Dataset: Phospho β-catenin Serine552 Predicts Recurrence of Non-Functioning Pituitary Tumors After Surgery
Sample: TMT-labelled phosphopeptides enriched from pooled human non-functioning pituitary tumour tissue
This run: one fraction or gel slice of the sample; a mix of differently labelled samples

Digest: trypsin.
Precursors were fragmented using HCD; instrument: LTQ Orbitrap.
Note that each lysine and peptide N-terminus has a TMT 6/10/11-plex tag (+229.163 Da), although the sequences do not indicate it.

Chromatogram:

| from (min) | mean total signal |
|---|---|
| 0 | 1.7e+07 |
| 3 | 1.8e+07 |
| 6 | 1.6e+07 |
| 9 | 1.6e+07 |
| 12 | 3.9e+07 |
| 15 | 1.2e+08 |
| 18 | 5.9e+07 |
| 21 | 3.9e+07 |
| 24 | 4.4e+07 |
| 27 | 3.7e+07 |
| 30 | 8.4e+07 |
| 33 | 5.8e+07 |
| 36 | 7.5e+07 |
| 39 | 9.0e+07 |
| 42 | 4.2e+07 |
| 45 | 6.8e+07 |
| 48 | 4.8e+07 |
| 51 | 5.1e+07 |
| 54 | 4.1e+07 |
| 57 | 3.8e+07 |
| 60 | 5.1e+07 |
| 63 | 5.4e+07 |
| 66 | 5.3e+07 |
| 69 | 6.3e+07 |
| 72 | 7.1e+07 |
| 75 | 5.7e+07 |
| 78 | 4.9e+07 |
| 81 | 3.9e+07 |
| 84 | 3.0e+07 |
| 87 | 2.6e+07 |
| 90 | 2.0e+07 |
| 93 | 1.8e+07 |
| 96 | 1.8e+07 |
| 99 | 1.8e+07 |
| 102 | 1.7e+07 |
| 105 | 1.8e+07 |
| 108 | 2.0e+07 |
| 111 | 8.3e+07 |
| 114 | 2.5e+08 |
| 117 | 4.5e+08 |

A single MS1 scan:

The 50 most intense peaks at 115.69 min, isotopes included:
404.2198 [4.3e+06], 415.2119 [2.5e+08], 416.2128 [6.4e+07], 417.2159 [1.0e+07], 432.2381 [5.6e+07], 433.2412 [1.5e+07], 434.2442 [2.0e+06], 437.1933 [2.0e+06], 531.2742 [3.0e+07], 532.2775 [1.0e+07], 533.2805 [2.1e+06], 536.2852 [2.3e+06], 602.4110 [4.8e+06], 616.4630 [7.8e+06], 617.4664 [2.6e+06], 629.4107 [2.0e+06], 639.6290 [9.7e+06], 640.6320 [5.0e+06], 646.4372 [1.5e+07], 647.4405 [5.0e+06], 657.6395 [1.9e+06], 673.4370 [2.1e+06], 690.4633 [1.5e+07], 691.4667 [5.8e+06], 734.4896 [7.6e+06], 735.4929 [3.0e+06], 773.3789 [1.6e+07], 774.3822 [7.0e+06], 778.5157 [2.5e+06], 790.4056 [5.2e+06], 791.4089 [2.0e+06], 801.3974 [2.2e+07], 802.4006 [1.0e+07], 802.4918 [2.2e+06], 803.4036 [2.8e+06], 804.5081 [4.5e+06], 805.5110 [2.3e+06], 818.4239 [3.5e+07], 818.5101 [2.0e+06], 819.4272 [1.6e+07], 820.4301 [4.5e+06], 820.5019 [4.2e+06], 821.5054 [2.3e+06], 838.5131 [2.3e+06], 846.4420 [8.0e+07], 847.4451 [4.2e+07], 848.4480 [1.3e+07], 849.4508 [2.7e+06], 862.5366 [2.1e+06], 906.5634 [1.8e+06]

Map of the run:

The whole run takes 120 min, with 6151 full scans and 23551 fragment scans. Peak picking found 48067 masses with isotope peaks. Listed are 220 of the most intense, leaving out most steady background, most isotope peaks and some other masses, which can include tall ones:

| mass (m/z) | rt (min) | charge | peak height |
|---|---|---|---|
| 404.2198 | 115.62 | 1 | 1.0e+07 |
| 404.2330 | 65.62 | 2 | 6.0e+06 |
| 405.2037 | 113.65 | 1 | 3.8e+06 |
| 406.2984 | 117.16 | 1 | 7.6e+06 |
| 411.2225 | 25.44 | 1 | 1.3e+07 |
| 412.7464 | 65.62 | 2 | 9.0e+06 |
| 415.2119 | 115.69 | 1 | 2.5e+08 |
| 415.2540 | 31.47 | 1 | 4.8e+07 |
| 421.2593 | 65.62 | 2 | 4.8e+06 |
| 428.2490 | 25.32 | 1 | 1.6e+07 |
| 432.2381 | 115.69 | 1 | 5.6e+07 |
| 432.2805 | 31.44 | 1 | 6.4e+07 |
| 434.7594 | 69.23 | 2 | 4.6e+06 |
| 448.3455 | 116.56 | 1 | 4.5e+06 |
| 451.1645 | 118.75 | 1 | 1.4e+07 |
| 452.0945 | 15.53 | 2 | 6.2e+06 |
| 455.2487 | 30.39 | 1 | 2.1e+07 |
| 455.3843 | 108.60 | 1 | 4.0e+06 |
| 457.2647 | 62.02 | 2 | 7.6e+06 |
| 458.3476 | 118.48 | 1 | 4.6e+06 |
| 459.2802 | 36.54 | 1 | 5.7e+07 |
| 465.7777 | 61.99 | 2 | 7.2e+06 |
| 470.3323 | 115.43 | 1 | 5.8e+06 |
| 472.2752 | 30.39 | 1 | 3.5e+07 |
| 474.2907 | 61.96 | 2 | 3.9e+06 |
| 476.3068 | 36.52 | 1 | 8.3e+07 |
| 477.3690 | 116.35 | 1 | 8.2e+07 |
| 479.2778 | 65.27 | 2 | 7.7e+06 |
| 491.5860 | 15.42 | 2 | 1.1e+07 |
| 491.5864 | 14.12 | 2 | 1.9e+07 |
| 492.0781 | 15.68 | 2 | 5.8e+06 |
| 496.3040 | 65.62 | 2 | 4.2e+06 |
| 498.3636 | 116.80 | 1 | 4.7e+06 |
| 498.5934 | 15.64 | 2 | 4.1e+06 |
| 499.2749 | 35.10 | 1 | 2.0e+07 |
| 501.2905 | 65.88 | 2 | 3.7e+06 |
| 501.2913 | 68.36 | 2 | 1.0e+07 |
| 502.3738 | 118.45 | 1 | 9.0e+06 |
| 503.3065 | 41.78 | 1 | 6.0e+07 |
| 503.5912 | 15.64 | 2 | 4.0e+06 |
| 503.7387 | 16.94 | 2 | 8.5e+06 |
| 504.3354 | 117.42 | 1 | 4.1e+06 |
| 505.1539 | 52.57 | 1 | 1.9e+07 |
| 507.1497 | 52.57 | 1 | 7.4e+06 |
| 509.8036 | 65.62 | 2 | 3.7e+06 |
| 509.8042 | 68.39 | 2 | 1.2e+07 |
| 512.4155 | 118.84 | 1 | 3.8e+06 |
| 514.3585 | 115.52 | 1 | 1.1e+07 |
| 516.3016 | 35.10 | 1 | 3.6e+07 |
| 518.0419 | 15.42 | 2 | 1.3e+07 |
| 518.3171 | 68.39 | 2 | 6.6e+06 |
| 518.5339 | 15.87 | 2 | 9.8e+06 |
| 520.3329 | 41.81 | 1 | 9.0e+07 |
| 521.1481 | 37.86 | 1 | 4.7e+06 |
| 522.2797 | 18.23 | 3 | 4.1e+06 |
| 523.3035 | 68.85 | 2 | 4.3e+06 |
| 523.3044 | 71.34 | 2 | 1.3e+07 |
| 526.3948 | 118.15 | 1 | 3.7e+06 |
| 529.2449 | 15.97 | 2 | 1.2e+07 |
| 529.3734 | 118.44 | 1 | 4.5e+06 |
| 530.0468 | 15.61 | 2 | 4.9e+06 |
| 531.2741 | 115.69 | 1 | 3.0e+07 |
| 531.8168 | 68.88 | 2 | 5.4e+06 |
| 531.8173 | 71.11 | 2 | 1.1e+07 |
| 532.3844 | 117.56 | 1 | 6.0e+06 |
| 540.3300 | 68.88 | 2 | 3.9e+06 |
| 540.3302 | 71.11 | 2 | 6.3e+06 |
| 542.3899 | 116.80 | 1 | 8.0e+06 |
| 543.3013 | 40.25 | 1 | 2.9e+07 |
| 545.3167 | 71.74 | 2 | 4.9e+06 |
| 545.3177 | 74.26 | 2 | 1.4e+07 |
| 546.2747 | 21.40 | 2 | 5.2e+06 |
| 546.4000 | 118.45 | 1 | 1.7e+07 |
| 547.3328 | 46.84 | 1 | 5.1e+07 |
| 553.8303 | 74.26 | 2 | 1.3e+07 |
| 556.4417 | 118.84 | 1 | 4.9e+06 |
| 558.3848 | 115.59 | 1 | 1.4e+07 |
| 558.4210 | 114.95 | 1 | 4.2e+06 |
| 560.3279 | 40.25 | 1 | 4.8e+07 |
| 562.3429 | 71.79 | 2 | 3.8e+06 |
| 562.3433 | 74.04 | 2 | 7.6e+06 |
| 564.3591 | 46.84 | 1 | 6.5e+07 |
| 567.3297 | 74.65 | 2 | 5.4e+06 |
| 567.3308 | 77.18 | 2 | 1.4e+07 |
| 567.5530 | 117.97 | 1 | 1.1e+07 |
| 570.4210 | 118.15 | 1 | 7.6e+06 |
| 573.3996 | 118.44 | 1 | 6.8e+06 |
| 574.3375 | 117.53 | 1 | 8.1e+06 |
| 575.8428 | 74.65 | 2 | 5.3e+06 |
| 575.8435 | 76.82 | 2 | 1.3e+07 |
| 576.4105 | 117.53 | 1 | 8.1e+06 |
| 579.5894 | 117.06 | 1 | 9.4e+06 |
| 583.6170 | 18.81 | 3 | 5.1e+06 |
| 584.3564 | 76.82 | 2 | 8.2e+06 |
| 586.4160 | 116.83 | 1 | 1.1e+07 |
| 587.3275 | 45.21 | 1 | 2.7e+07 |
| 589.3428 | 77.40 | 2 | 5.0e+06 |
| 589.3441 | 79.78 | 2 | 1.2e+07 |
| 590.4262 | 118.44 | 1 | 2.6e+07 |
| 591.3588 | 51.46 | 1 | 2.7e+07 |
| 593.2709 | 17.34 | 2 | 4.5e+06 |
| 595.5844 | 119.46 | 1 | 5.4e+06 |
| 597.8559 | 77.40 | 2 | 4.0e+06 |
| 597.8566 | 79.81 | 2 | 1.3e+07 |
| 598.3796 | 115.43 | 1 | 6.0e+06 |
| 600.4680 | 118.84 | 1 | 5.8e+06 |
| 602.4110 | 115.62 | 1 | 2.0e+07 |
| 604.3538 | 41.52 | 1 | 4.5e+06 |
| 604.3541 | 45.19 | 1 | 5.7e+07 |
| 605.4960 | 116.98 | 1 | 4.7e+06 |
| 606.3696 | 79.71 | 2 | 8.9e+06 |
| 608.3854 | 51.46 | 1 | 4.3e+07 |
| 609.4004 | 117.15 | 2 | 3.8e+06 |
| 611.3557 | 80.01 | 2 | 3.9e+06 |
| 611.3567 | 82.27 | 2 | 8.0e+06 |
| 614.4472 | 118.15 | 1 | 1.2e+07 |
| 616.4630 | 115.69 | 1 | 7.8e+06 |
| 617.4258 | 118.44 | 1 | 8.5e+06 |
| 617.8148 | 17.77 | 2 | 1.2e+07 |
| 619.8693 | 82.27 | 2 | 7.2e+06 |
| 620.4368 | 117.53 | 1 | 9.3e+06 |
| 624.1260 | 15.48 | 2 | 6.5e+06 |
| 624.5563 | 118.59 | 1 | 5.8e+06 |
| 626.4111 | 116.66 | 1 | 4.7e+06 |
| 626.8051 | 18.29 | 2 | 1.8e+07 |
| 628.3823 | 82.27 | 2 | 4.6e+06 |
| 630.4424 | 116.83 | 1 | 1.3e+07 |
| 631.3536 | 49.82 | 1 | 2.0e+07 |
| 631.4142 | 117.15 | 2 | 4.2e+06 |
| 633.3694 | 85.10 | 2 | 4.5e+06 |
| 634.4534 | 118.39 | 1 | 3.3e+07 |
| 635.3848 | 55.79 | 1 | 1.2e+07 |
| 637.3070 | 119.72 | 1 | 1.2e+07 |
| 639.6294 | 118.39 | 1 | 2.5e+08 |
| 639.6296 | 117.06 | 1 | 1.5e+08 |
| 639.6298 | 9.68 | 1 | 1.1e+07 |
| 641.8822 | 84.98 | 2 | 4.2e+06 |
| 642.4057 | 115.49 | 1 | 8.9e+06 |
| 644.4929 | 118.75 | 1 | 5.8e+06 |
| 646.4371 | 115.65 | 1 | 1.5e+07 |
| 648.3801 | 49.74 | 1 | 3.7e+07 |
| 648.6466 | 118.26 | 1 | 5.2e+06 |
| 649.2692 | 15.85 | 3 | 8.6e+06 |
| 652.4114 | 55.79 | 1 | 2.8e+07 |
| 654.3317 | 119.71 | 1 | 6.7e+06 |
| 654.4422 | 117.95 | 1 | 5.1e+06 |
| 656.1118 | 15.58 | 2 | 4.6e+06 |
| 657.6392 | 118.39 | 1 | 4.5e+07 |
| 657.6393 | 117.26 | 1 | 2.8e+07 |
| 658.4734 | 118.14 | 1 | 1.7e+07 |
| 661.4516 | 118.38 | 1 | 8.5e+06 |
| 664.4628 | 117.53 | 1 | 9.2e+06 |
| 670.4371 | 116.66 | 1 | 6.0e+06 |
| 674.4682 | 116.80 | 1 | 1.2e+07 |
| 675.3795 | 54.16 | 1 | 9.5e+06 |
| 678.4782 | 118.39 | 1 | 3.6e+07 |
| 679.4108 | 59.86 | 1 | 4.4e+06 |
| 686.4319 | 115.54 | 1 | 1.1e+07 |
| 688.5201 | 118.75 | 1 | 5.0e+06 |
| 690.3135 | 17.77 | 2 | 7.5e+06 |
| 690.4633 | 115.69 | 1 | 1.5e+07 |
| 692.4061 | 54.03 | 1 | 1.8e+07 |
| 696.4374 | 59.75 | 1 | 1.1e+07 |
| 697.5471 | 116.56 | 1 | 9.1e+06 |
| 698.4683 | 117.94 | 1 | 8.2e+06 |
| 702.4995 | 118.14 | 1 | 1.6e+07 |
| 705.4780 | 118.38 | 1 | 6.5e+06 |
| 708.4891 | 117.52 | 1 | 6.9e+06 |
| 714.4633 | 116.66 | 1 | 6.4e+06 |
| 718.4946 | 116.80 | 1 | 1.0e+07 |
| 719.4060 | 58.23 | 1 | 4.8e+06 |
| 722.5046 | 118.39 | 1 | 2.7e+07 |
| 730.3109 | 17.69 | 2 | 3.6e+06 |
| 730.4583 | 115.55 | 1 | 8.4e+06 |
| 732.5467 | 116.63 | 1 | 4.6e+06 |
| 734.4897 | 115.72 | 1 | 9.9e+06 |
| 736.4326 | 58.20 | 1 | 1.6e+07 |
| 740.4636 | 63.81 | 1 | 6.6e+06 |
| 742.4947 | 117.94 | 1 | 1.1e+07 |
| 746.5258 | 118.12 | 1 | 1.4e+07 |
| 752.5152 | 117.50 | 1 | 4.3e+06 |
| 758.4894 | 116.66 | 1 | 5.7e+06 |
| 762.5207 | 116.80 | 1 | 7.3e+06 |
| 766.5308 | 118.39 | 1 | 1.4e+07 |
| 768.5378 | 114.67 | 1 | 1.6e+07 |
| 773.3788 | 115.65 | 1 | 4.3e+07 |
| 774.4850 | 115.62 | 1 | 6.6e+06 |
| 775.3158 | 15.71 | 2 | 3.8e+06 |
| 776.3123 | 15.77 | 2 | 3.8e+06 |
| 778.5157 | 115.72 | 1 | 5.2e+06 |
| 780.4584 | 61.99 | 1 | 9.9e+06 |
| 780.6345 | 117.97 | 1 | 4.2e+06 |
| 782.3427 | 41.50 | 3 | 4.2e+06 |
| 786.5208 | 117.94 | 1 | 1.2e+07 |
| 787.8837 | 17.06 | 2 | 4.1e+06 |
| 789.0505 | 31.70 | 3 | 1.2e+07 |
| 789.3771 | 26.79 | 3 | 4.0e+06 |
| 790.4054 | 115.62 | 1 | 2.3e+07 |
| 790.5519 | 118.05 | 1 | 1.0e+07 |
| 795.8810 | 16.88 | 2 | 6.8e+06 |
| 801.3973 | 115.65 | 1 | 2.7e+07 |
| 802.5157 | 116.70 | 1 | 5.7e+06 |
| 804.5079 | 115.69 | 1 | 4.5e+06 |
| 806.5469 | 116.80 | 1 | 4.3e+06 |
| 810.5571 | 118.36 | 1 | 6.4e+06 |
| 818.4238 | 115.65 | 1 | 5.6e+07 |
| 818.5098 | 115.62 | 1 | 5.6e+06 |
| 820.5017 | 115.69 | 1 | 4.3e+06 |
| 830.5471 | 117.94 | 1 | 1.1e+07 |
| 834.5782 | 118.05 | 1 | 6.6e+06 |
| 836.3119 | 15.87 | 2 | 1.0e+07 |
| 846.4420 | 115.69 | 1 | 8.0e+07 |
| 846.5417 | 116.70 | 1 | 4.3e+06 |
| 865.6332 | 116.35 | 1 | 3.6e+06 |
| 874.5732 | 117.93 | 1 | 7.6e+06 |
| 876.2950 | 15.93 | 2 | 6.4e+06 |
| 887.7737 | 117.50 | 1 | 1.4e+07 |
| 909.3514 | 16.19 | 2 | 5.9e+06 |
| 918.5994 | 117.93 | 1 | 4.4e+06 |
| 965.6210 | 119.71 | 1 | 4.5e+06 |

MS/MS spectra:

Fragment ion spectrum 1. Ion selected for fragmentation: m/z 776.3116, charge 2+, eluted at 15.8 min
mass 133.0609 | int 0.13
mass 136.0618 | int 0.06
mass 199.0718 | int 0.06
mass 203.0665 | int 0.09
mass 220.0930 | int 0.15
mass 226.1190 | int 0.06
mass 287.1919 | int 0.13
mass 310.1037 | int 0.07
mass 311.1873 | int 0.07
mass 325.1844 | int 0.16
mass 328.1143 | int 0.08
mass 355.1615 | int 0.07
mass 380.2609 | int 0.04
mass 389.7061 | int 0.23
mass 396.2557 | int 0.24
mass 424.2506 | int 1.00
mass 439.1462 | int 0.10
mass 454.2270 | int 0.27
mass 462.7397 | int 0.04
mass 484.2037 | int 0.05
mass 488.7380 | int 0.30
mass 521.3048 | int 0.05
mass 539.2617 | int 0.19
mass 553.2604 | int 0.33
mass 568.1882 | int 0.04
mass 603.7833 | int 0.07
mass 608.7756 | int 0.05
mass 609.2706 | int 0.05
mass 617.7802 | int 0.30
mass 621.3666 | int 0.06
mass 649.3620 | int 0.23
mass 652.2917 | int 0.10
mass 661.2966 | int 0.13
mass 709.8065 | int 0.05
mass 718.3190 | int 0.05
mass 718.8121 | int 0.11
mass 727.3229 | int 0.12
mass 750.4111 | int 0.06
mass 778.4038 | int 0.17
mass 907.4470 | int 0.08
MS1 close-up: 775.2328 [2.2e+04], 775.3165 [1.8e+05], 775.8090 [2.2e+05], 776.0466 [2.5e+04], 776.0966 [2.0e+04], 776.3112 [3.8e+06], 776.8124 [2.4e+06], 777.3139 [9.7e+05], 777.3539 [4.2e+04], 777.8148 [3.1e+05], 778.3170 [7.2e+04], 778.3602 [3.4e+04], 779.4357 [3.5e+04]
Proposed sequence: GHPQEES[+79.9663]EESN
Probability: 99%
Close rivals: n/a
Protein: Secretogranin-1 (CHGB, P05060)
Ions assigned:
mass 133.0609 | int 0.13 | assignment y1
mass 136.0618 | int 0.06 | assignment n/a
mass 199.0718 | int 0.06 | assignment n/a
mass 203.0665 | int 0.09 | assignment y2-NH3
mass 220.0930 | int 0.15 | assignment y2
mass 226.1190 | int 0.06 | assignment int. PQ
mass 287.1919 | int 0.13 | assignment b1
mass 310.1037 | int 0.07 | assignment n/a
mass 311.1873 | int 0.07 | assignment n/a
mass 325.1844 | int 0.16 | assignment n/a
mass 328.1143 | int 0.08 | assignment n/a
mass 355.1615 | int 0.07 | assignment int. PQE
mass 380.2609 | int 0.04 | assignment n/a
mass 389.7061 | int 0.23 | assignment b5++
mass 396.2557 | int 0.24 | assignment a2
mass 424.2506 | int 1.00 | assignment b2
mass 439.1462 | int 0.10 | assignment n/a
mass 454.2270 | int 0.27 | assignment b6++
mass 462.7397 | int 0.04 | assignment n/a
mass 484.2037 | int 0.05 | assignment int. PQEE
mass 488.7380 | int 0.30 | assignment b7-H3PO4++
mass 521.3048 | int 0.05 | assignment b3
mass 539.2617 | int 0.19 | assignment n/a
mass 553.2604 | int 0.33 | assignment b8-H3PO4++
mass 568.1882 | int 0.04 | assignment n/a
mass 603.7833 | int 0.07 | assignment n/a
mass 608.7756 | int 0.05 | assignment n/a
mass 609.2706 | int 0.05 | assignment n/a
mass 617.7802 | int 0.30 | assignment b9-H3PO4++
mass 621.3666 | int 0.06 | assignment a4
mass 649.3620 | int 0.23 | assignment b4
mass 652.2917 | int 0.10 | assignment n/a
mass 661.2966 | int 0.13 | assignment b10-H3PO4++
mass 709.8065 | int 0.05 | assignment n/a
mass 718.3190 | int 0.05 | assignment n/a
mass 718.8121 | int 0.11 | assignment n/a
mass 727.3229 | int 0.12 | assignment parent-H3PO4++
mass 750.4111 | int 0.06 | assignment a5
mass 778.4038 | int 0.17 | assignment b5
mass 907.4470 | int 0.08 | assignment b6

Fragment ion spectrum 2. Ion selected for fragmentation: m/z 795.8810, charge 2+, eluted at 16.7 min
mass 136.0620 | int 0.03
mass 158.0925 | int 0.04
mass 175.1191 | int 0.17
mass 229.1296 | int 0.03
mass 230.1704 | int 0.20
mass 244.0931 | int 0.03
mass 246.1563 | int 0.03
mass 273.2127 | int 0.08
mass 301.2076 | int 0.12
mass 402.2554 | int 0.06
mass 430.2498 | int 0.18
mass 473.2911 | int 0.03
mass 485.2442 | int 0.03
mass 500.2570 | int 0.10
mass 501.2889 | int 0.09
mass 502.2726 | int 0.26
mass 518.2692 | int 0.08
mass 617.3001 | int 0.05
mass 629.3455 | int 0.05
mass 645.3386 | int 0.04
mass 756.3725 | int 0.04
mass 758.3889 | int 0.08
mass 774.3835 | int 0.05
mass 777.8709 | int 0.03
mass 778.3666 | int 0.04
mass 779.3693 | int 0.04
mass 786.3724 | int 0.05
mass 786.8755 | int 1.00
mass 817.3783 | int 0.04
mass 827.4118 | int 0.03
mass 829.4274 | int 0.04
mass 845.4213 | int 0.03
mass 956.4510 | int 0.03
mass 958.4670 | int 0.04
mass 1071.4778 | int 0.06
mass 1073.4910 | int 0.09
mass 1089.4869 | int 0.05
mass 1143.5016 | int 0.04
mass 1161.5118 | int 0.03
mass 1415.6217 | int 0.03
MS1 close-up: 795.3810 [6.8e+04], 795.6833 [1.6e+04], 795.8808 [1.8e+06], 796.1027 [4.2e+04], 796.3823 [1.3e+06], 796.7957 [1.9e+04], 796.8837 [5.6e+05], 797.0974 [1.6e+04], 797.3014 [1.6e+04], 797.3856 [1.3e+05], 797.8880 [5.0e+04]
Proposed sequence: EAAQAIFAS[+79.9663]M[+15.9949]AR
Probability: 90%
Close rivals: n/a
Protein: Vang-like protein 2 (VANGL2, Q9ULK5)
Ions assigned:
mass 136.0620 | int 0.03 | assignment n/a
mass 158.0925 | int 0.04 | assignment y1-NH3
mass 175.1191 | int 0.17 | assignment y1
mass 229.1296 | int 0.03 | assignment y2-NH3
mass 230.1704 | int 0.20 | assignment whole tag
mass 244.0931 | int 0.03 | assignment n/a
mass 246.1563 | int 0.03 | assignment y2
mass 273.2127 | int 0.08 | assignment n/a
mass 301.2076 | int 0.12 | assignment n/a
mass 402.2554 | int 0.06 | assignment a2
mass 430.2498 | int 0.18 | assignment b2
mass 473.2911 | int 0.03 | assignment a3
mass 485.2442 | int 0.03 | assignment n/a
mass 500.2570 | int 0.10 | assignment n/a
mass 501.2889 | int 0.09 | assignment b3
mass 502.2726 | int 0.26 | assignment n/a
mass 518.2692 | int 0.08 | assignment n/a
mass 617.3001 | int 0.05 | assignment n/a
mass 629.3455 | int 0.05 | assignment b4
mass 645.3386 | int 0.04 | assignment n/a
mass 756.3725 | int 0.04 | assignment n/a
mass 758.3889 | int 0.08 | assignment n/a
mass 774.3835 | int 0.05 | assignment n/a
mass 777.8709 | int 0.03 | assignment n/a
mass 778.3666 | int 0.04 | assignment n/a
mass 779.3693 | int 0.04 | assignment n/a
mass 786.3724 | int 0.05 | assignment n/a
mass 786.8755 | int 1.00 | assignment parent-H2O++
mass 817.3783 | int 0.04 | assignment n/a
mass 827.4118 | int 0.03 | assignment n/a
mass 829.4274 | int 0.04 | assignment n/a
mass 845.4213 | int 0.03 | assignment n/a
mass 956.4510 | int 0.03 | assignment n/a
mass 958.4670 | int 0.04 | assignment n/a
mass 1071.4778 | int 0.06 | assignment n/a
mass 1073.4910 | int 0.09 | assignment n/a
mass 1089.4869 | int 0.05 | assignment n/a
mass 1143.5016 | int 0.04 | assignment y10-H2O
mass 1161.5118 | int 0.03 | assignment y10
mass 1415.6217 | int 0.03 | assignment n/a

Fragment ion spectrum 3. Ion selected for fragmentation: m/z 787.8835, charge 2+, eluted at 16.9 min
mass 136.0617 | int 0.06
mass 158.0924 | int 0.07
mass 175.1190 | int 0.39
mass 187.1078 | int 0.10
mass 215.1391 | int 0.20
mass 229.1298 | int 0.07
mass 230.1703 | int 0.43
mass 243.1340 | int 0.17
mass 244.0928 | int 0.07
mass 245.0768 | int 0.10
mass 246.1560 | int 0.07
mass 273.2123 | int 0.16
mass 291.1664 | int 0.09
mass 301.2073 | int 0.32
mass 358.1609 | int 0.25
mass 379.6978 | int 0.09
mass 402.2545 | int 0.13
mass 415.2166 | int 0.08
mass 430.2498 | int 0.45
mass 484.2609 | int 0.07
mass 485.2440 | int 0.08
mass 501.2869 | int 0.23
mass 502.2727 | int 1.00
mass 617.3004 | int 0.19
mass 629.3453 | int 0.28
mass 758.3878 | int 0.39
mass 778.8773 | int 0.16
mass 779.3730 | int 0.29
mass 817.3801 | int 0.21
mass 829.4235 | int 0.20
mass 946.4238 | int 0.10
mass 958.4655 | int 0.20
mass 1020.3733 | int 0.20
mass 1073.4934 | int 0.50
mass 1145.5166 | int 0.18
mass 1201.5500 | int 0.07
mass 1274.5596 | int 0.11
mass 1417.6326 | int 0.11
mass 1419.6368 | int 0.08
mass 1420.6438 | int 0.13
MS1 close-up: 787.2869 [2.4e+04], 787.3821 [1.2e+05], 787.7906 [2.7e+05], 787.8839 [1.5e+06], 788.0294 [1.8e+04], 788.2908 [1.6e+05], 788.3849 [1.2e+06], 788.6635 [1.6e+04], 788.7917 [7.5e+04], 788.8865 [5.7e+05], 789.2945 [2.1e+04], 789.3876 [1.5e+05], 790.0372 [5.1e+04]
Proposed sequence: AEAQEAEDQQAR
Probability: 99%
Close rivals: n/a
Protein: ProSAAS (PCSK1N, Q9UHG2)
Ions assigned:
mass 136.0617 | int 0.06 | assignment n/a
mass 158.0924 | int 0.07 | assignment y1-NH3
mass 175.1190 | int 0.39 | assignment y1
mass 187.1078 | int 0.10 | assignment n/a
mass 215.1391 | int 0.20 | assignment n/a
mass 229.1298 | int 0.07 | assignment y2-NH3
mass 230.1703 | int 0.43 | assignment whole tag
mass 243.1340 | int 0.17 | assignment n/a
mass 244.0928 | int 0.07 | assignment int. DQ
mass 245.0768 | int 0.10 | assignment int. ED
mass 246.1560 | int 0.07 | assignment y2
mass 273.2123 | int 0.16 | assignment a1
mass 291.1664 | int 0.09 | assignment n/a
mass 301.2073 | int 0.32 | assignment b1
mass 358.1609 | int 0.25 | assignment n/a
mass 379.6978 | int 0.09 | assignment n/a
mass 402.2545 | int 0.13 | assignment a2
mass 415.2166 | int 0.08 | assignment n/a
mass 430.2498 | int 0.45 | assignment b2
mass 484.2609 | int 0.07 | assignment y4-H2O
mass 485.2440 | int 0.08 | assignment y4-NH3
mass 501.2869 | int 0.23 | assignment b3
mass 502.2727 | int 1.00 | assignment y4
mass 617.3004 | int 0.19 | assignment y5
mass 629.3453 | int 0.28 | assignment b4
mass 758.3878 | int 0.39 | assignment b5
mass 778.8773 | int 0.16 | assignment parent-H2O++
mass 779.3730 | int 0.29 | assignment parent-NH3++
mass 817.3801 | int 0.21 | assignment y7
mass 829.4235 | int 0.20 | assignment b6
mass 946.4238 | int 0.10 | assignment y8
mass 958.4655 | int 0.20 | assignment b7
mass 1020.3733 | int 0.20 | assignment n/a
mass 1073.4934 | int 0.50 | assignment b8
mass 1145.5166 | int 0.18 | assignment y10
mass 1201.5500 | int 0.07 | assignment b9
mass 1274.5596 | int 0.11 | assignment y11
mass 1417.6326 | int 0.11 | assignment n/a
mass 1419.6368 | int 0.08 | assignment n/a
mass 1420.6438 | int 0.13 | assignment n/a

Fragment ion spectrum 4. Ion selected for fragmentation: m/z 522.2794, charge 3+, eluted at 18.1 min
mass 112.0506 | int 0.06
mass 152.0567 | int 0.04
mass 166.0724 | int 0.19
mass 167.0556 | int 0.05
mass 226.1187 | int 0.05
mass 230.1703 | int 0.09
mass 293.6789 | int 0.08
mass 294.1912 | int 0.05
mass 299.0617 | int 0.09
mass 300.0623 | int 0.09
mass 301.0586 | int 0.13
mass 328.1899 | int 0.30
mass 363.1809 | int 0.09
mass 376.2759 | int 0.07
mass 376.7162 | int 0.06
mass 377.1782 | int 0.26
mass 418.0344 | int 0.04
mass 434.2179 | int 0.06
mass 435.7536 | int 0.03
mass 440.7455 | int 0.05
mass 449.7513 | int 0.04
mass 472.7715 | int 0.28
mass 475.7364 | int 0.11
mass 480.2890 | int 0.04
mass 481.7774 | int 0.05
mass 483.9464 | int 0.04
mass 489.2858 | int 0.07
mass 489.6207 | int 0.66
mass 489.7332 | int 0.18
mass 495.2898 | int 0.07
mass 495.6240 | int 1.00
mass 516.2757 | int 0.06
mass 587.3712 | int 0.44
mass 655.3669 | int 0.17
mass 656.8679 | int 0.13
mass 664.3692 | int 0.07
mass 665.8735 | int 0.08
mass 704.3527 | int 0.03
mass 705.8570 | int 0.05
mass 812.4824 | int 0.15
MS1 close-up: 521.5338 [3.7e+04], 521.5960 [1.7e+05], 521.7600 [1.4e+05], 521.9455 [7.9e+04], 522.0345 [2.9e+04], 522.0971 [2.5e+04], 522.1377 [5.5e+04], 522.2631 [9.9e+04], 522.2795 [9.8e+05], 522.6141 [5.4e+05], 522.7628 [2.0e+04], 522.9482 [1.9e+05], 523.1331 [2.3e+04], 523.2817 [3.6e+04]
Proposed sequence: EARS[+79.9663]PQPNK
Probability: 95%
Close rivals: n/a
Protein: Serine/arginine repetitive matrix protein 1 (SRRM1, Q8IYB3)
Ions assigned:
mass 112.0506 | int 0.06 | assignment n/a
mass 152.0567 | int 0.04 | assignment n/a
mass 166.0724 | int 0.19 | assignment n/a
mass 167.0556 | int 0.05 | assignment n/a
mass 226.1187 | int 0.05 | assignment int. PQ
mass 230.1703 | int 0.09 | assignment whole tag
mass 293.6789 | int 0.08 | assignment b3++
mass 294.1912 | int 0.05 | assignment y3++
mass 299.0617 | int 0.09 | assignment n/a
mass 300.0623 | int 0.09 | assignment n/a
mass 301.0586 | int 0.13 | assignment n/a
mass 328.1899 | int 0.30 | assignment b4-H3PO4++
mass 363.1809 | int 0.09 | assignment n/a
mass 376.2759 | int 0.07 | assignment y1
mass 376.7162 | int 0.06 | assignment b5-H3PO4++
mass 377.1782 | int 0.26 | assignment b4++
mass 418.0344 | int 0.04 | assignment n/a
mass 434.2179 | int 0.06 | assignment n/a
mass 435.7536 | int 0.03 | assignment n/a
mass 440.7455 | int 0.05 | assignment b6-H3PO4++
mass 449.7513 | int 0.04 | assignment n/a
mass 472.7715 | int 0.28 | assignment n/a
mass 475.7364 | int 0.11 | assignment n/a
mass 480.2890 | int 0.04 | assignment n/a
mass 481.7774 | int 0.05 | assignment n/a
mass 483.9464 | int 0.04 | assignment n/a
mass 489.2858 | int 0.07 | assignment n/a
mass 489.6207 | int 0.66 | assignment parent-H3PO4+++
mass 489.7332 | int 0.18 | assignment b6++
mass 495.2898 | int 0.07 | assignment n/a
mass 495.6240 | int 1.00 | assignment n/a
mass 516.2757 | int 0.06 | assignment parent-H2O+++
mass 587.3712 | int 0.44 | assignment y3
mass 655.3669 | int 0.17 | assignment b4-H3PO4
mass 656.8679 | int 0.13 | assignment n/a
mass 664.3692 | int 0.07 | assignment n/a
mass 665.8735 | int 0.08 | assignment n/a
mass 704.3527 | int 0.03 | assignment n/a
mass 705.8570 | int 0.05 | assignment n/a
mass 812.4824 | int 0.15 | assignment y5

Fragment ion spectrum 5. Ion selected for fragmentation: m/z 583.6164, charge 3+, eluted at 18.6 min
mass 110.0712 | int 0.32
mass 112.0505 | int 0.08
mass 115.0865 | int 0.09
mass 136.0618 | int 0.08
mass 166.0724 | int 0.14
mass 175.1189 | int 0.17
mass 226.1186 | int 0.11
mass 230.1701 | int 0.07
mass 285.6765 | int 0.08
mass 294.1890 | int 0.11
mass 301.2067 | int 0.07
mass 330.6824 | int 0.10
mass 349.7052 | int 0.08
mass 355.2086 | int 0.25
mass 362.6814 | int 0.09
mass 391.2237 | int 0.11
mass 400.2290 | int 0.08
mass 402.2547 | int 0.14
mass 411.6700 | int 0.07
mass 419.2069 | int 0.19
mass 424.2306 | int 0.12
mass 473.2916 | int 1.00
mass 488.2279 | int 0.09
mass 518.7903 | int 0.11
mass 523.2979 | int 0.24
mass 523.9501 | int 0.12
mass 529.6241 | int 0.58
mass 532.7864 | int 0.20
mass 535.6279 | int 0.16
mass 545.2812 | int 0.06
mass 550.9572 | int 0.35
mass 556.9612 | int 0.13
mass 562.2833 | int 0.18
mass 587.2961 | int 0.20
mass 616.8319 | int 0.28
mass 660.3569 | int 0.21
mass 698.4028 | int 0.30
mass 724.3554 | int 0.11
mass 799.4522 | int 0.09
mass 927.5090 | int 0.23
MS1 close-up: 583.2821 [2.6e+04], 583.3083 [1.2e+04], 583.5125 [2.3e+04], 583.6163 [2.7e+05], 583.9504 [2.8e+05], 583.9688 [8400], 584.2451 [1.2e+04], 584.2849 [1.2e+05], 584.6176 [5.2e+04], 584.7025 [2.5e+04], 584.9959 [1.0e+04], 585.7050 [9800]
Proposed sequence: ATAPQTQHVS[+79.9663]PM[+15.9949]R
Probability: 99%
Close rivals: n/a
Protein: Elongation factor 1-delta (EEF1D, P29692)
Ions assigned:
mass 110.0712 | int 0.32 | assignment immonium H
mass 112.0505 | int 0.08 | assignment n/a
mass 115.0865 | int 0.09 | assignment n/a
mass 136.0618 | int 0.08 | assignment n/a
mass 166.0724 | int 0.14 | assignment n/a
mass 175.1189 | int 0.17 | assignment y1
mass 226.1186 | int 0.11 | assignment int. PQ
mass 230.1701 | int 0.07 | assignment whole tag
mass 285.6765 | int 0.08 | assignment n/a
mass 294.1890 | int 0.11 | assignment n/a
mass 301.2067 | int 0.07 | assignment b1
mass 330.6824 | int 0.10 | assignment n/a
mass 349.7052 | int 0.08 | assignment n/a
mass 355.2086 | int 0.25 | assignment y3-CH4SO
mass 362.6814 | int 0.09 | assignment y6-H3PO4++
mass 391.2237 | int 0.11 | assignment n/a
mass 400.2290 | int 0.08 | assignment n/a
mass 402.2547 | int 0.14 | assignment b2
mass 411.6700 | int 0.07 | assignment y6++
mass 419.2069 | int 0.19 | assignment y3
mass 424.2306 | int 0.12 | assignment n/a
mass 473.2916 | int 1.00 | assignment b3
mass 488.2279 | int 0.09 | assignment y4-H3PO4
mass 518.7903 | int 0.11 | assignment n/a
mass 523.2979 | int 0.24 | assignment n/a
mass 523.9501 | int 0.12 | assignment n/a
mass 529.6241 | int 0.58 | assignment n/a
mass 532.7864 | int 0.20 | assignment b8++
mass 535.6279 | int 0.16 | assignment n/a
mass 545.2812 | int 0.06 | assignment n/a
mass 550.9572 | int 0.35 | assignment parent-H3PO4+++
mass 556.9612 | int 0.13 | assignment n/a
mass 562.2833 | int 0.18 | assignment parent-CH4SO+++
mass 587.2961 | int 0.20 | assignment y5-H3PO4
mass 616.8319 | int 0.28 | assignment b10-H3PO4++
mass 660.3569 | int 0.21 | assignment n/a
mass 698.4028 | int 0.30 | assignment b5
mass 724.3554 | int 0.11 | assignment y6-H3PO4
mass 799.4522 | int 0.09 | assignment b6
mass 927.5090 | int 0.23 | assignment b7

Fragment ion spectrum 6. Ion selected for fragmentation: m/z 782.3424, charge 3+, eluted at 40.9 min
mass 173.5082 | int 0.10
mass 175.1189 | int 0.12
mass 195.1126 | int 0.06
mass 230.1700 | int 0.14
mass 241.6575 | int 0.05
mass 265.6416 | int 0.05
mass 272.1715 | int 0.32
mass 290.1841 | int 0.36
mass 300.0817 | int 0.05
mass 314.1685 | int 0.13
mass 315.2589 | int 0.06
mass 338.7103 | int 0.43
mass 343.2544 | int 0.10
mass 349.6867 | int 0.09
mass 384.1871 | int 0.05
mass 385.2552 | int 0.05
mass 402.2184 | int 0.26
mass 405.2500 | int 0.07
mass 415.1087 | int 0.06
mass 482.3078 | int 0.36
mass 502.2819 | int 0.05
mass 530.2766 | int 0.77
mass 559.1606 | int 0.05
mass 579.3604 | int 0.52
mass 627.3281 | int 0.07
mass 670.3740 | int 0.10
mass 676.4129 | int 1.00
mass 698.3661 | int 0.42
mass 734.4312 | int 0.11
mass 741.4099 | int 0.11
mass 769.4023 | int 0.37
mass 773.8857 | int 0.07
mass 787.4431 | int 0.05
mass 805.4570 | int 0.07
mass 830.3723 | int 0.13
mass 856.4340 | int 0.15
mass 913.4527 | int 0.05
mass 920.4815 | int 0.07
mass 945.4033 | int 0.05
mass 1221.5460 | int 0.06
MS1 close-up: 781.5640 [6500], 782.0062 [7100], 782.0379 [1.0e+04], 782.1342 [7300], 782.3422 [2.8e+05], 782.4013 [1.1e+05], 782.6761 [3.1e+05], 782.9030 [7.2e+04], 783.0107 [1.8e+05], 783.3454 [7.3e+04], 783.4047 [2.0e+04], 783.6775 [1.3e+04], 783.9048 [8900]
Proposed sequence: GDQPAASGDS[+79.9663]DDDEPPPLPR
Probability: 99%
Close rivals: n/a
Protein: Membrane-associated progesterone receptor component 1 (PGRMC1, O00264)
Ions assigned:
mass 173.5082 | int 0.10 | assignment n/a
mass 175.1189 | int 0.12 | assignment y1
mass 195.1126 | int 0.06 | assignment int. PP
mass 230.1700 | int 0.14 | assignment whole tag
mass 241.6575 | int 0.05 | assignment y4++
mass 265.6416 | int 0.05 | assignment n/a
mass 272.1715 | int 0.32 | assignment y2
mass 290.1841 | int 0.36 | assignment y5++
mass 300.0817 | int 0.05 | assignment n/a
mass 314.1685 | int 0.13 | assignment n/a
mass 315.2589 | int 0.06 | assignment n/a
mass 338.7103 | int 0.43 | assignment y6++
mass 343.2544 | int 0.10 | assignment n/a
mass 349.6867 | int 0.09 | assignment n/a
mass 384.1871 | int 0.05 | assignment int. PAASG
mass 385.2552 | int 0.05 | assignment y3
mass 402.2184 | int 0.26 | assignment b2
mass 405.2500 | int 0.07 | assignment int. PPPL
mass 415.1087 | int 0.06 | assignment n/a
mass 482.3078 | int 0.36 | assignment y4
mass 502.2819 | int 0.05 | assignment a3
mass 530.2766 | int 0.77 | assignment b3
mass 559.1606 | int 0.05 | assignment n/a
mass 579.3604 | int 0.52 | assignment y5
mass 627.3281 | int 0.07 | assignment b4
mass 670.3740 | int 0.10 | assignment a5
mass 676.4129 | int 1.00 | assignment y6
mass 698.3661 | int 0.42 | assignment b5
mass 734.4312 | int 0.11 | assignment n/a
mass 741.4099 | int 0.11 | assignment a6
mass 769.4023 | int 0.37 | assignment b6
mass 773.8857 | int 0.07 | assignment n/a
mass 787.4431 | int 0.05 | assignment y7-H2O
mass 805.4570 | int 0.07 | assignment y7
mass 830.3723 | int 0.13 | assignment n/a
mass 856.4340 | int 0.15 | assignment b7
mass 913.4527 | int 0.05 | assignment b8
mass 920.4815 | int 0.07 | assignment y8
mass 945.4033 | int 0.05 | assignment n/a
mass 1221.5460 | int 0.06 | assignment n/a

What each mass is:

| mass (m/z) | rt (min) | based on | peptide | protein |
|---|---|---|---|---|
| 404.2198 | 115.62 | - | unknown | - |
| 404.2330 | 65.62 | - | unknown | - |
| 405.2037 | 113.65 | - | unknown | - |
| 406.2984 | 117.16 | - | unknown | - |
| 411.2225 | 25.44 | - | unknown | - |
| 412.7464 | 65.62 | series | probably a PEG-type polymer or detergent, in a series 44.026 Da apart in neutral mass | - |
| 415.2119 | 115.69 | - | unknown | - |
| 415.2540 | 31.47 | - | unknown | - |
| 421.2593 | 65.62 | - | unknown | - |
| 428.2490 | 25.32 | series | probably a PEG-type polymer or detergent, in a series 44.026 Da apart in neutral mass | - |
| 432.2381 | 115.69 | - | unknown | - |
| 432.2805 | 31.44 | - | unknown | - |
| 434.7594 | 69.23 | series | probably a PEG-type polymer or detergent, in a series 44.026 Da apart in neutral mass | - |
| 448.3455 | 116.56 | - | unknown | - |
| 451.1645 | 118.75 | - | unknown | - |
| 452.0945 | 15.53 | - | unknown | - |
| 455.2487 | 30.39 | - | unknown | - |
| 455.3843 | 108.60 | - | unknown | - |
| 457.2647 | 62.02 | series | probably a PEG-type polymer or detergent, in a series 44.026 Da apart in neutral mass | - |
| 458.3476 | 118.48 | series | probably a PEG-type polymer or detergent, in a series 44.026 Da apart in neutral mass | - |
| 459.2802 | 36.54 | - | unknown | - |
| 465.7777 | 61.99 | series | probably a PEG-type polymer or detergent, in a series 44.026 Da apart in neutral mass | - |
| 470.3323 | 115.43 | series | probably a PEG-type polymer or detergent, in a series 44.026 Da apart in neutral mass | - |
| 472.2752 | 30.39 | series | probably a PEG-type polymer or detergent, in a series 44.026 Da apart in neutral mass | - |
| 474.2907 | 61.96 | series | probably a PEG-type polymer or detergent, in a series 44.026 Da apart in neutral mass | - |
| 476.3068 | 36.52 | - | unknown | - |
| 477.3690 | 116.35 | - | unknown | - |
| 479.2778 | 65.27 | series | probably a PEG-type polymer or detergent, in a series 44.026 Da apart in neutral mass | - |
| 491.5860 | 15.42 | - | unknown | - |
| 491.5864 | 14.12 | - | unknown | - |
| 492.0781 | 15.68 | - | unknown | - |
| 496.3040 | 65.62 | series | probably a PEG-type polymer or detergent, in a series 44.026 Da apart in neutral mass | - |
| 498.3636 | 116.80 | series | probably a PEG-type polymer or detergent, in a series 44.026 Da apart in neutral mass | - |
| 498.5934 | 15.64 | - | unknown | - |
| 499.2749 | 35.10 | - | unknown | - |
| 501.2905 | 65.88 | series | probably a PEG-type polymer or detergent, in a series 44.026 Da apart in neutral mass | - |
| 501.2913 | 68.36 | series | probably a PEG-type polymer or detergent, in a series 44.026 Da apart in neutral mass | - |
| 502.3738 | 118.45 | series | probably a PEG-type polymer or detergent, in a series 44.026 Da apart in neutral mass | - |
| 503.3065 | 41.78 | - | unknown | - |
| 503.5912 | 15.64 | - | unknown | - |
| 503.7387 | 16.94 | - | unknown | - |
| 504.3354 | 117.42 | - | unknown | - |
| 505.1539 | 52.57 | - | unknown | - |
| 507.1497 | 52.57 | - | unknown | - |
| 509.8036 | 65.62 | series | probably a PEG-type polymer or detergent, in a series 44.026 Da apart in neutral mass | - |
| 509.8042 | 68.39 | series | probably a PEG-type polymer or detergent, in a series 44.026 Da apart in neutral mass | - |
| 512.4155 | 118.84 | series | probably a PEG-type polymer or detergent, in a series 44.026 Da apart in neutral mass | - |
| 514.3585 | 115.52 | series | probably a PEG-type polymer or detergent, in a series 44.026 Da apart in neutral mass | - |
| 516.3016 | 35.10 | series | probably a PEG-type polymer or detergent, in a series 44.026 Da apart in neutral mass | - |
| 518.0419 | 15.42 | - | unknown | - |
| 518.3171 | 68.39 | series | probably a PEG-type polymer or detergent, in a series 44.026 Da apart in neutral mass | - |
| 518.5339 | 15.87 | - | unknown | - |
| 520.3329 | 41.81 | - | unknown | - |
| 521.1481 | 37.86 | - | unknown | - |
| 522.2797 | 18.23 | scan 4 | EARS[+79.9663]PQPNK | SRRM1 |
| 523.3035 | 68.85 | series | probably a PEG-type polymer or detergent, in a series 44.026 Da apart in neutral mass | - |
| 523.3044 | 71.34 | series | probably a PEG-type polymer or detergent, in a series 44.026 Da apart in neutral mass | - |
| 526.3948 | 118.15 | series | probably a PEG-type polymer or detergent, in a series 44.026 Da apart in neutral mass | - |
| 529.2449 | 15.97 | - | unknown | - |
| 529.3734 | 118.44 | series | probably a PEG-type polymer or detergent, in a series 44.026 Da apart in neutral mass | - |
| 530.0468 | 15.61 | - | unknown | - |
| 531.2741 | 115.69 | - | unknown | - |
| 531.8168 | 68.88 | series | probably a PEG-type polymer or detergent, in a series 44.026 Da apart in neutral mass | - |
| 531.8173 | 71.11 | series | probably a PEG-type polymer or detergent, in a series 44.026 Da apart in neutral mass | - |
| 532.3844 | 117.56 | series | probably a PEG-type polymer or detergent, in a series 44.026 Da apart in neutral mass | - |
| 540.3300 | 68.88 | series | probably a PEG-type polymer or detergent, in a series 44.026 Da apart in neutral mass | - |
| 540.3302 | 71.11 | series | probably a PEG-type polymer or detergent, in a series 44.026 Da apart in neutral mass | - |
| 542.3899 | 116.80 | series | probably a PEG-type polymer or detergent, in a series 44.026 Da apart in neutral mass | - |
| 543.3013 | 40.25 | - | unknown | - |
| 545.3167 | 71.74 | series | probably a PEG-type polymer or detergent, in a series 44.026 Da apart in neutral mass | - |
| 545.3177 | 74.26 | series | probably a PEG-type polymer or detergent, in a series 44.026 Da apart in neutral mass | - |
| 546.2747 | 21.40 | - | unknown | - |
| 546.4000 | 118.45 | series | probably a PEG-type polymer or detergent, in a series 44.026 Da apart in neutral mass | - |
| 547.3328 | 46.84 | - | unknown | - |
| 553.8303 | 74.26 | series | probably a PEG-type polymer or detergent, in a series 44.026 Da apart in neutral mass | - |
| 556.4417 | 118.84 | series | probably a PEG-type polymer or detergent, in a series 44.026 Da apart in neutral mass | - |
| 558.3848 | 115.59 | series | probably a PEG-type polymer or detergent, in a series 44.026 Da apart in neutral mass | - |
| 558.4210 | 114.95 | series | probably a PEG-type polymer or detergent, in a series 44.026 Da apart in neutral mass | - |
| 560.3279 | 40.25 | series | probably a PEG-type polymer or detergent, in a series 44.026 Da apart in neutral mass | - |
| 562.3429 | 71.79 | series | probably a PEG-type polymer or detergent, in a series 44.026 Da apart in neutral mass | - |
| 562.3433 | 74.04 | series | probably a PEG-type polymer or detergent, in a series 44.026 Da apart in neutral mass | - |
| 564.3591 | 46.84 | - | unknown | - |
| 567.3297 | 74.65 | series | probably a PEG-type polymer or detergent, in a series 44.026 Da apart in neutral mass | - |
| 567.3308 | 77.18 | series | probably a PEG-type polymer or detergent, in a series 44.026 Da apart in neutral mass | - |
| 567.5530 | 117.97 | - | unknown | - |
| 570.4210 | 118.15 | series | probably a PEG-type polymer or detergent, in a series 44.026 Da apart in neutral mass | - |
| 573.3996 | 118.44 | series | probably a PEG-type polymer or detergent, in a series 44.026 Da apart in neutral mass | - |
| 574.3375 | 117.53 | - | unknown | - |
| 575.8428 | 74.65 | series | probably a PEG-type polymer or detergent, in a series 44.026 Da apart in neutral mass | - |
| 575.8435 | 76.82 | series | probably a PEG-type polymer or detergent, in a series 44.026 Da apart in neutral mass | - |
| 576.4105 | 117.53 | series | probably a PEG-type polymer or detergent, in a series 44.026 Da apart in neutral mass | - |
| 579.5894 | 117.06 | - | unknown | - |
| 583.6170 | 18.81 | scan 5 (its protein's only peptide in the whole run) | ATAPQTQHVS[+79.9663]PM[+15.9949]R | EEF1D (rests on one peptide) |
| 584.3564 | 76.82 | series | probably a PEG-type polymer or detergent, in a series 44.026 Da apart in neutral mass | - |
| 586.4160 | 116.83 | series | probably a PEG-type polymer or detergent, in a series 44.026 Da apart in neutral mass | - |
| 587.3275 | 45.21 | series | probably a PEG-type polymer or detergent, in a series 44.026 Da apart in neutral mass | - |
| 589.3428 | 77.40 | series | probably a PEG-type polymer or detergent, in a series 44.026 Da apart in neutral mass | - |
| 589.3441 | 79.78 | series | probably a PEG-type polymer or detergent, in a series 44.026 Da apart in neutral mass | - |
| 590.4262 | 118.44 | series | probably a PEG-type polymer or detergent, in a series 44.026 Da apart in neutral mass | - |
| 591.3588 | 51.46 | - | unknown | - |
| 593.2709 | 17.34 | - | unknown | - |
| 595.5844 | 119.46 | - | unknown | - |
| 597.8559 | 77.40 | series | probably a PEG-type polymer or detergent, in a series 44.026 Da apart in neutral mass | - |
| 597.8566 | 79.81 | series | probably a PEG-type polymer or detergent, in a series 44.026 Da apart in neutral mass | - |
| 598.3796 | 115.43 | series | probably a PEG-type polymer or detergent, in a series 44.026 Da apart in neutral mass | - |
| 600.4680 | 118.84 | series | probably a PEG-type polymer or detergent, in a series 44.026 Da apart in neutral mass | - |
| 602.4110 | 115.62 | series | probably a PEG-type polymer or detergent, in a series 44.026 Da apart in neutral mass | - |
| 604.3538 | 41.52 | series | probably a PEG-type polymer or detergent, in a series 44.026 Da apart in neutral mass | - |
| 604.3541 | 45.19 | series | probably a PEG-type polymer or detergent, in a series 44.026 Da apart in neutral mass | - |
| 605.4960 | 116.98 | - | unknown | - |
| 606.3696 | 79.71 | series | probably a PEG-type polymer or detergent, in a series 44.026 Da apart in neutral mass | - |
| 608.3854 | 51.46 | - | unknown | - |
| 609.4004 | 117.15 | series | probably a PEG-type polymer or detergent, in a series 44.026 Da apart in neutral mass | - |
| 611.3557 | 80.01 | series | probably a PEG-type polymer or detergent, in a series 44.026 Da apart in neutral mass | - |
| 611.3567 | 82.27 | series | probably a PEG-type polymer or detergent, in a series 44.026 Da apart in neutral mass | - |
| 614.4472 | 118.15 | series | probably a PEG-type polymer or detergent, in a series 44.026 Da apart in neutral mass | - |
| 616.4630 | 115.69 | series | probably a PEG-type polymer or detergent, in a series 44.026 Da apart in neutral mass | - |
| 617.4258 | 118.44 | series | probably a PEG-type polymer or detergent, in a series 44.026 Da apart in neutral mass | - |
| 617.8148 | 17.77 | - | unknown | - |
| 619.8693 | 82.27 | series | probably a PEG-type polymer or detergent, in a series 44.026 Da apart in neutral mass | - |
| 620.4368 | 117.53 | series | probably a PEG-type polymer or detergent, in a series 44.026 Da apart in neutral mass | - |
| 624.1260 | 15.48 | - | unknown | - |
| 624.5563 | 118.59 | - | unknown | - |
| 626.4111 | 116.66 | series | probably a PEG-type polymer or detergent, in a series 44.026 Da apart in neutral mass | - |
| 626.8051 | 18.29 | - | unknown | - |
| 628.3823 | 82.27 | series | probably a PEG-type polymer or detergent, in a series 44.026 Da apart in neutral mass | - |
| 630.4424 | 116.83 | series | probably a PEG-type polymer or detergent, in a series 44.026 Da apart in neutral mass | - |
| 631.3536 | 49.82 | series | probably a PEG-type polymer or detergent, in a series 44.026 Da apart in neutral mass | - |
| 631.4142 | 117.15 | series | probably a PEG-type polymer or detergent, in a series 44.026 Da apart in neutral mass | - |
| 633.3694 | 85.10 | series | probably a PEG-type polymer or detergent, in a series 44.026 Da apart in neutral mass | - |
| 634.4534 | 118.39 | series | probably a PEG-type polymer or detergent, in a series 44.026 Da apart in neutral mass | - |
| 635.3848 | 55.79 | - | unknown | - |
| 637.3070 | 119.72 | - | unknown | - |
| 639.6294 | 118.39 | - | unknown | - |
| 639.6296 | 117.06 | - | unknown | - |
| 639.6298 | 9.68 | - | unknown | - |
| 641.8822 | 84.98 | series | probably a PEG-type polymer or detergent, in a series 44.026 Da apart in neutral mass | - |
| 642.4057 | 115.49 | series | probably a PEG-type polymer or detergent, in a series 44.026 Da apart in neutral mass | - |
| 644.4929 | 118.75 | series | probably a PEG-type polymer or detergent, in a series 44.026 Da apart in neutral mass | - |
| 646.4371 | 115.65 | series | probably a PEG-type polymer or detergent, in a series 44.026 Da apart in neutral mass | - |
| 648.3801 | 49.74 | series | probably a PEG-type polymer or detergent, in a series 44.026 Da apart in neutral mass | - |
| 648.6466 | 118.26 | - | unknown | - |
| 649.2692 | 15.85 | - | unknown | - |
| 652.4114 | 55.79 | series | probably a PEG-type polymer or detergent, in a series 44.026 Da apart in neutral mass | - |
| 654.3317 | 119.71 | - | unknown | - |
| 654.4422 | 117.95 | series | probably a PEG-type polymer or detergent, in a series 44.026 Da apart in neutral mass | - |
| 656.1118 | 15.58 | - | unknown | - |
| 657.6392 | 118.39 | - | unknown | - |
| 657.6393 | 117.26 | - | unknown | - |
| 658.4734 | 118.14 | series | probably a PEG-type polymer or detergent, in a series 44.026 Da apart in neutral mass | - |
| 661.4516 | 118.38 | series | probably a PEG-type polymer or detergent, in a series 44.026 Da apart in neutral mass | - |
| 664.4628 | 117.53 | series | probably a PEG-type polymer or detergent, in a series 44.026 Da apart in neutral mass | - |
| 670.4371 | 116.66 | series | probably a PEG-type polymer or detergent, in a series 44.026 Da apart in neutral mass | - |
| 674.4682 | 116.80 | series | probably a PEG-type polymer or detergent, in a series 44.026 Da apart in neutral mass | - |
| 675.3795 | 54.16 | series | probably a PEG-type polymer or detergent, in a series 44.026 Da apart in neutral mass | - |
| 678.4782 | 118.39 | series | probably a PEG-type polymer or detergent, in a series 44.026 Da apart in neutral mass | - |
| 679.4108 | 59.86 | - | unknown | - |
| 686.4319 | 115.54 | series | probably a PEG-type polymer or detergent, in a series 44.026 Da apart in neutral mass | - |
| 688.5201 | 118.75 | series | probably a PEG-type polymer or detergent, in a series 44.026 Da apart in neutral mass | - |
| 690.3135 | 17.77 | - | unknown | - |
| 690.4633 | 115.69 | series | probably a PEG-type polymer or detergent, in a series 44.026 Da apart in neutral mass | - |
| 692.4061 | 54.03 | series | probably a PEG-type polymer or detergent, in a series 44.026 Da apart in neutral mass | - |
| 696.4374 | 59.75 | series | probably a PEG-type polymer or detergent, in a series 44.026 Da apart in neutral mass | - |
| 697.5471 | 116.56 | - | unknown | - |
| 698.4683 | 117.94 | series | probably a PEG-type polymer or detergent, in a series 44.026 Da apart in neutral mass | - |
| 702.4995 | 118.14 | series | probably a PEG-type polymer or detergent, in a series 44.026 Da apart in neutral mass | - |
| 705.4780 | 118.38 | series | probably a PEG-type polymer or detergent, in a series 44.026 Da apart in neutral mass | - |
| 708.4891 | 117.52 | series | probably a PEG-type polymer or detergent, in a series 44.026 Da apart in neutral mass | - |
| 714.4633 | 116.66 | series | probably a PEG-type polymer or detergent, in a series 44.026 Da apart in neutral mass | - |
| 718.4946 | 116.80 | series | probably a PEG-type polymer or detergent, in a series 44.026 Da apart in neutral mass | - |
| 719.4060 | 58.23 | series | probably a PEG-type polymer or detergent, in a series 44.026 Da apart in neutral mass | - |
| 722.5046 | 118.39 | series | probably a PEG-type polymer or detergent, in a series 44.026 Da apart in neutral mass | - |
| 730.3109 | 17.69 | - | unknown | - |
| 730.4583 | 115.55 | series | probably a PEG-type polymer or detergent, in a series 44.026 Da apart in neutral mass | - |
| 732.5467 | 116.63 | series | probably a PEG-type polymer or detergent, in a series 44.026 Da apart in neutral mass | - |
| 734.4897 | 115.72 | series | probably a PEG-type polymer or detergent, in a series 44.026 Da apart in neutral mass | - |
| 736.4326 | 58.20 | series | probably a PEG-type polymer or detergent, in a series 44.026 Da apart in neutral mass | - |
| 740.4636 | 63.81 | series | probably a PEG-type polymer or detergent, in a series 44.026 Da apart in neutral mass | - |
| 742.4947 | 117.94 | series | probably a PEG-type polymer or detergent, in a series 44.026 Da apart in neutral mass | - |
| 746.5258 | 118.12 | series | probably a PEG-type polymer or detergent, in a series 44.026 Da apart in neutral mass | - |
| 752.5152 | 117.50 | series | probably a PEG-type polymer or detergent, in a series 44.026 Da apart in neutral mass | - |
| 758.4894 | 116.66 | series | probably a PEG-type polymer or detergent, in a series 44.026 Da apart in neutral mass | - |
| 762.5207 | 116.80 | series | probably a PEG-type polymer or detergent, in a series 44.026 Da apart in neutral mass | - |
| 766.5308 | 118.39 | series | probably a PEG-type polymer or detergent, in a series 44.026 Da apart in neutral mass | - |
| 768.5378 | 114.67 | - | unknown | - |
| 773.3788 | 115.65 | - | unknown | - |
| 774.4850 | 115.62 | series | probably a PEG-type polymer or detergent, in a series 44.026 Da apart in neutral mass | - |
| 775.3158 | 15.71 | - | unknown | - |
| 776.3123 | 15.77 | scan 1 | GHPQEES[+79.9663]EESN | CHGB |
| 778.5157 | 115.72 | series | probably a PEG-type polymer or detergent, in a series 44.026 Da apart in neutral mass | - |
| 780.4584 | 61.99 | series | probably a PEG-type polymer or detergent, in a series 44.026 Da apart in neutral mass | - |
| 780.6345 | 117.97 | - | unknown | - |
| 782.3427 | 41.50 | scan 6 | GDQPAASGDS[+79.9663]DDDEPPPLPR | PGRMC1 |
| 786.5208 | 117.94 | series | probably a PEG-type polymer or detergent, in a series 44.026 Da apart in neutral mass | - |
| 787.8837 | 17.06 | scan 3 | AEAQEAEDQQAR | PCSK1N |
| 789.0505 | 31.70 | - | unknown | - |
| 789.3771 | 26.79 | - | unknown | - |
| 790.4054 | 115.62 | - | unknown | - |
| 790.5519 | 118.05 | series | probably a PEG-type polymer or detergent, in a series 44.026 Da apart in neutral mass | - |
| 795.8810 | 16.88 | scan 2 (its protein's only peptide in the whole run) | EAAQAIFAS[+79.9663]M[+15.9949]AR | VANGL2 (rests on one peptide) |
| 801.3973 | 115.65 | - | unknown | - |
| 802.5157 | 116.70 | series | probably a PEG-type polymer or detergent, in a series 44.026 Da apart in neutral mass | - |
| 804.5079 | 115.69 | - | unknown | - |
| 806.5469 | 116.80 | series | probably a PEG-type polymer or detergent, in a series 44.026 Da apart in neutral mass | - |
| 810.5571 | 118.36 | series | probably a PEG-type polymer or detergent, in a series 44.026 Da apart in neutral mass | - |
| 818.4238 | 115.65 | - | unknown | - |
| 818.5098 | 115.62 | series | probably a PEG-type polymer or detergent, in a series 44.026 Da apart in neutral mass | - |
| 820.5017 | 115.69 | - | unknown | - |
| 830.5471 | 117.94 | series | probably a PEG-type polymer or detergent, in a series 44.026 Da apart in neutral mass | - |
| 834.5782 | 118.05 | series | probably a PEG-type polymer or detergent, in a series 44.026 Da apart in neutral mass | - |
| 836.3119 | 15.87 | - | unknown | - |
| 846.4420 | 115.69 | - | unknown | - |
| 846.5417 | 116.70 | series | probably a PEG-type polymer or detergent, in a series 44.026 Da apart in neutral mass | - |
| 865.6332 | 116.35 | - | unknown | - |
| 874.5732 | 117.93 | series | probably a PEG-type polymer or detergent, in a series 44.026 Da apart in neutral mass | - |
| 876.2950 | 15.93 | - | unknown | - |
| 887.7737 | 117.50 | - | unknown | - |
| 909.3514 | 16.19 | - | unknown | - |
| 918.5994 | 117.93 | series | probably a PEG-type polymer or detergent, in a series 44.026 Da apart in neutral mass | - |
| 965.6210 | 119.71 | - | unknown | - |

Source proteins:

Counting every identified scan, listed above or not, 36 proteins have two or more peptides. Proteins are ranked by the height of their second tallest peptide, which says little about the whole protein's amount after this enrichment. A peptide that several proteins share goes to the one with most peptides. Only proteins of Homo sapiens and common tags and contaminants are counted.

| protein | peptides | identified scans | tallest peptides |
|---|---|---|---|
| Heat shock protein HSP 90-alpha (HSP90AA1, P07900) | 4 | 9 | 9.2e+05 8.1e+05 5.7e+04 |
| Chromogranin-A (CHGA, P10645) | 9 | 16 | 1.2e+06 5.5e+05 5.0e+05 |
| Secretogranin-1 (CHGB, P05060) | 11 | 17 | 3.8e+06 5.2e+05 3.4e+05 |
| Serine/arginine repetitive matrix protein 1 (SRRM1, Q8IYB3) | 7 | 19 | 4.1e+06 3.6e+05 1.3e+05 |
| Transcription elongation factor A protein-like 3 (TCEAL3, Q969E4) | 2 | 7 | 6.3e+05 3.6e+05 |
| Serine/arginine repetitive matrix protein 2 (SRRM2, Q9UQ35) | 9 | 13 | 3.2e+05 3.0e+05 0 |
| ProSAAS (PCSK1N, Q9UHG2) | 4 | 5 | 4.1e+06 2.9e+05 2.0e+05 |
| Non-histone chromosomal protein HMG-17 (HMGN2, P05204) | 2 | 7 | 8.9e+05 2.7e+05 |
| Membrane-associated progesterone receptor component 1 (PGRMC1, O00264) | 4 | 13 | 4.2e+06 2.5e+05 1.7e+05 |
| Fibrinogen beta chain (FGB, P02675) | 3 | 7 | 4.9e+05 2.1e+05 7.0e+04 |
| Calnexin (CANX, P27824) | 2 | 11 | 1.0e+07 1.9e+05 |
| Bcl-2-associated transcription factor 1 (BCLAF1, Q9NYF8) | 2 | 2 | 4.6e+05 1.9e+05 |
| Immunoglobulin kappa constant (IGKC, P01834) (or a close relative) | 4 | 8 | 2.0e+06 1.5e+05 3.1e+04 |
| Microtubule-associated protein 1A (MAP1A, P78559) | 3 | 8 | 3.2e+05 1.5e+05 0 |
| Microtubule-associated protein 1B (MAP1B, P46821) | 4 | 5 | 2.0e+06 1.4e+05 0 |
| Serine protease 1 (PRSS1, P00760, Bos taurus), a common contaminant | 2 | 7 | 2.3e+06 1.2e+05 |
| Albumin (ALB, P02768) | 3 | 4 | 1.7e+05 1.0e+05 9.8e+04 |
| Hemoglobin subunit beta (HBB, P68871) | 2 | 5 | 1.2e+06 7.5e+04 |
| Transitional endoplasmic reticulum ATPase (VCP, P55072) | 2 | 3 | 1.6e+05 7.3e+04 |
| Secretogranin-3 (SCG3, Q8WXD2) | 2 | 2 | 5.3e+05 7.0e+04 |
| GPALPP motifs-containing protein 1 (GPALPP1, Q8IXQ4) | 2 | 2 | 1.9e+05 7.0e+04 |
| Heterogeneous nuclear ribonucleoproteins C1/C2 (HNRNPC, P07910) | 2 | 2 | 1.3e+05 6.5e+04 |
| Prothymosin alpha (PTMA, P06454) | 2 | 2 | 8.9e+04 6.3e+04 |
| Fibrinogen gamma chain (FGG, P02679) | 2 | 3 | 6.9e+04 4.6e+04 |
| ATP-binding cassette sub-family F member 1 (ABCF1, Q8NE71) | 2 | 2 | 5.6e+05 4.3e+04 |
| RNA polymerase-associated protein CTR9 homolog (CTR9, Q6PD62) | 3 | 3 | 1.6e+05 3.5e+04 0 |
| Protein PML (PML, P29590) | 3 | 5 | 6.3e+04 0 0 |
| CD2 antigen cytoplasmic tail-binding protein 2 (CD2BP2, O95400) | 2 | 5 | 0 0 |
| HIRA-interacting protein 3 (HIRIP3, Q9BW71) | 2 | 4 | 0 0 |
| Isoform 2 of Zinc finger Ran-binding domain-containing protein 2 (ZRANB2, O95218-2) | 2 | 4 | 0 0 |
| Large ribosomal subunit protein P2 (RPLP2, P05387) | 3 | 3 | 5.7e+05 0 0 |
| Plectin (PLEC, Q15149) | 2 | 3 | 8.3e+05 0 |
| MAP7 domain-containing protein 1 (MAP7D1, Q3KQU3) | 2 | 2 | 0 0 |
| Nuclear ubiquitous casein and cyclin-dependent kinase substrate 1 (NUCKS1, Q9H1E3) | 2 | 2 | 0 0 |
| Serine/threonine-protein kinase PRP4 homolog (PRP4K, Q13523) | 2 | 2 | 1.3e+05 0 |
| Serine/arginine-rich splicing factor 7 (SRSF7, Q16629) | 2 | 2 | 2.8e+05 0 |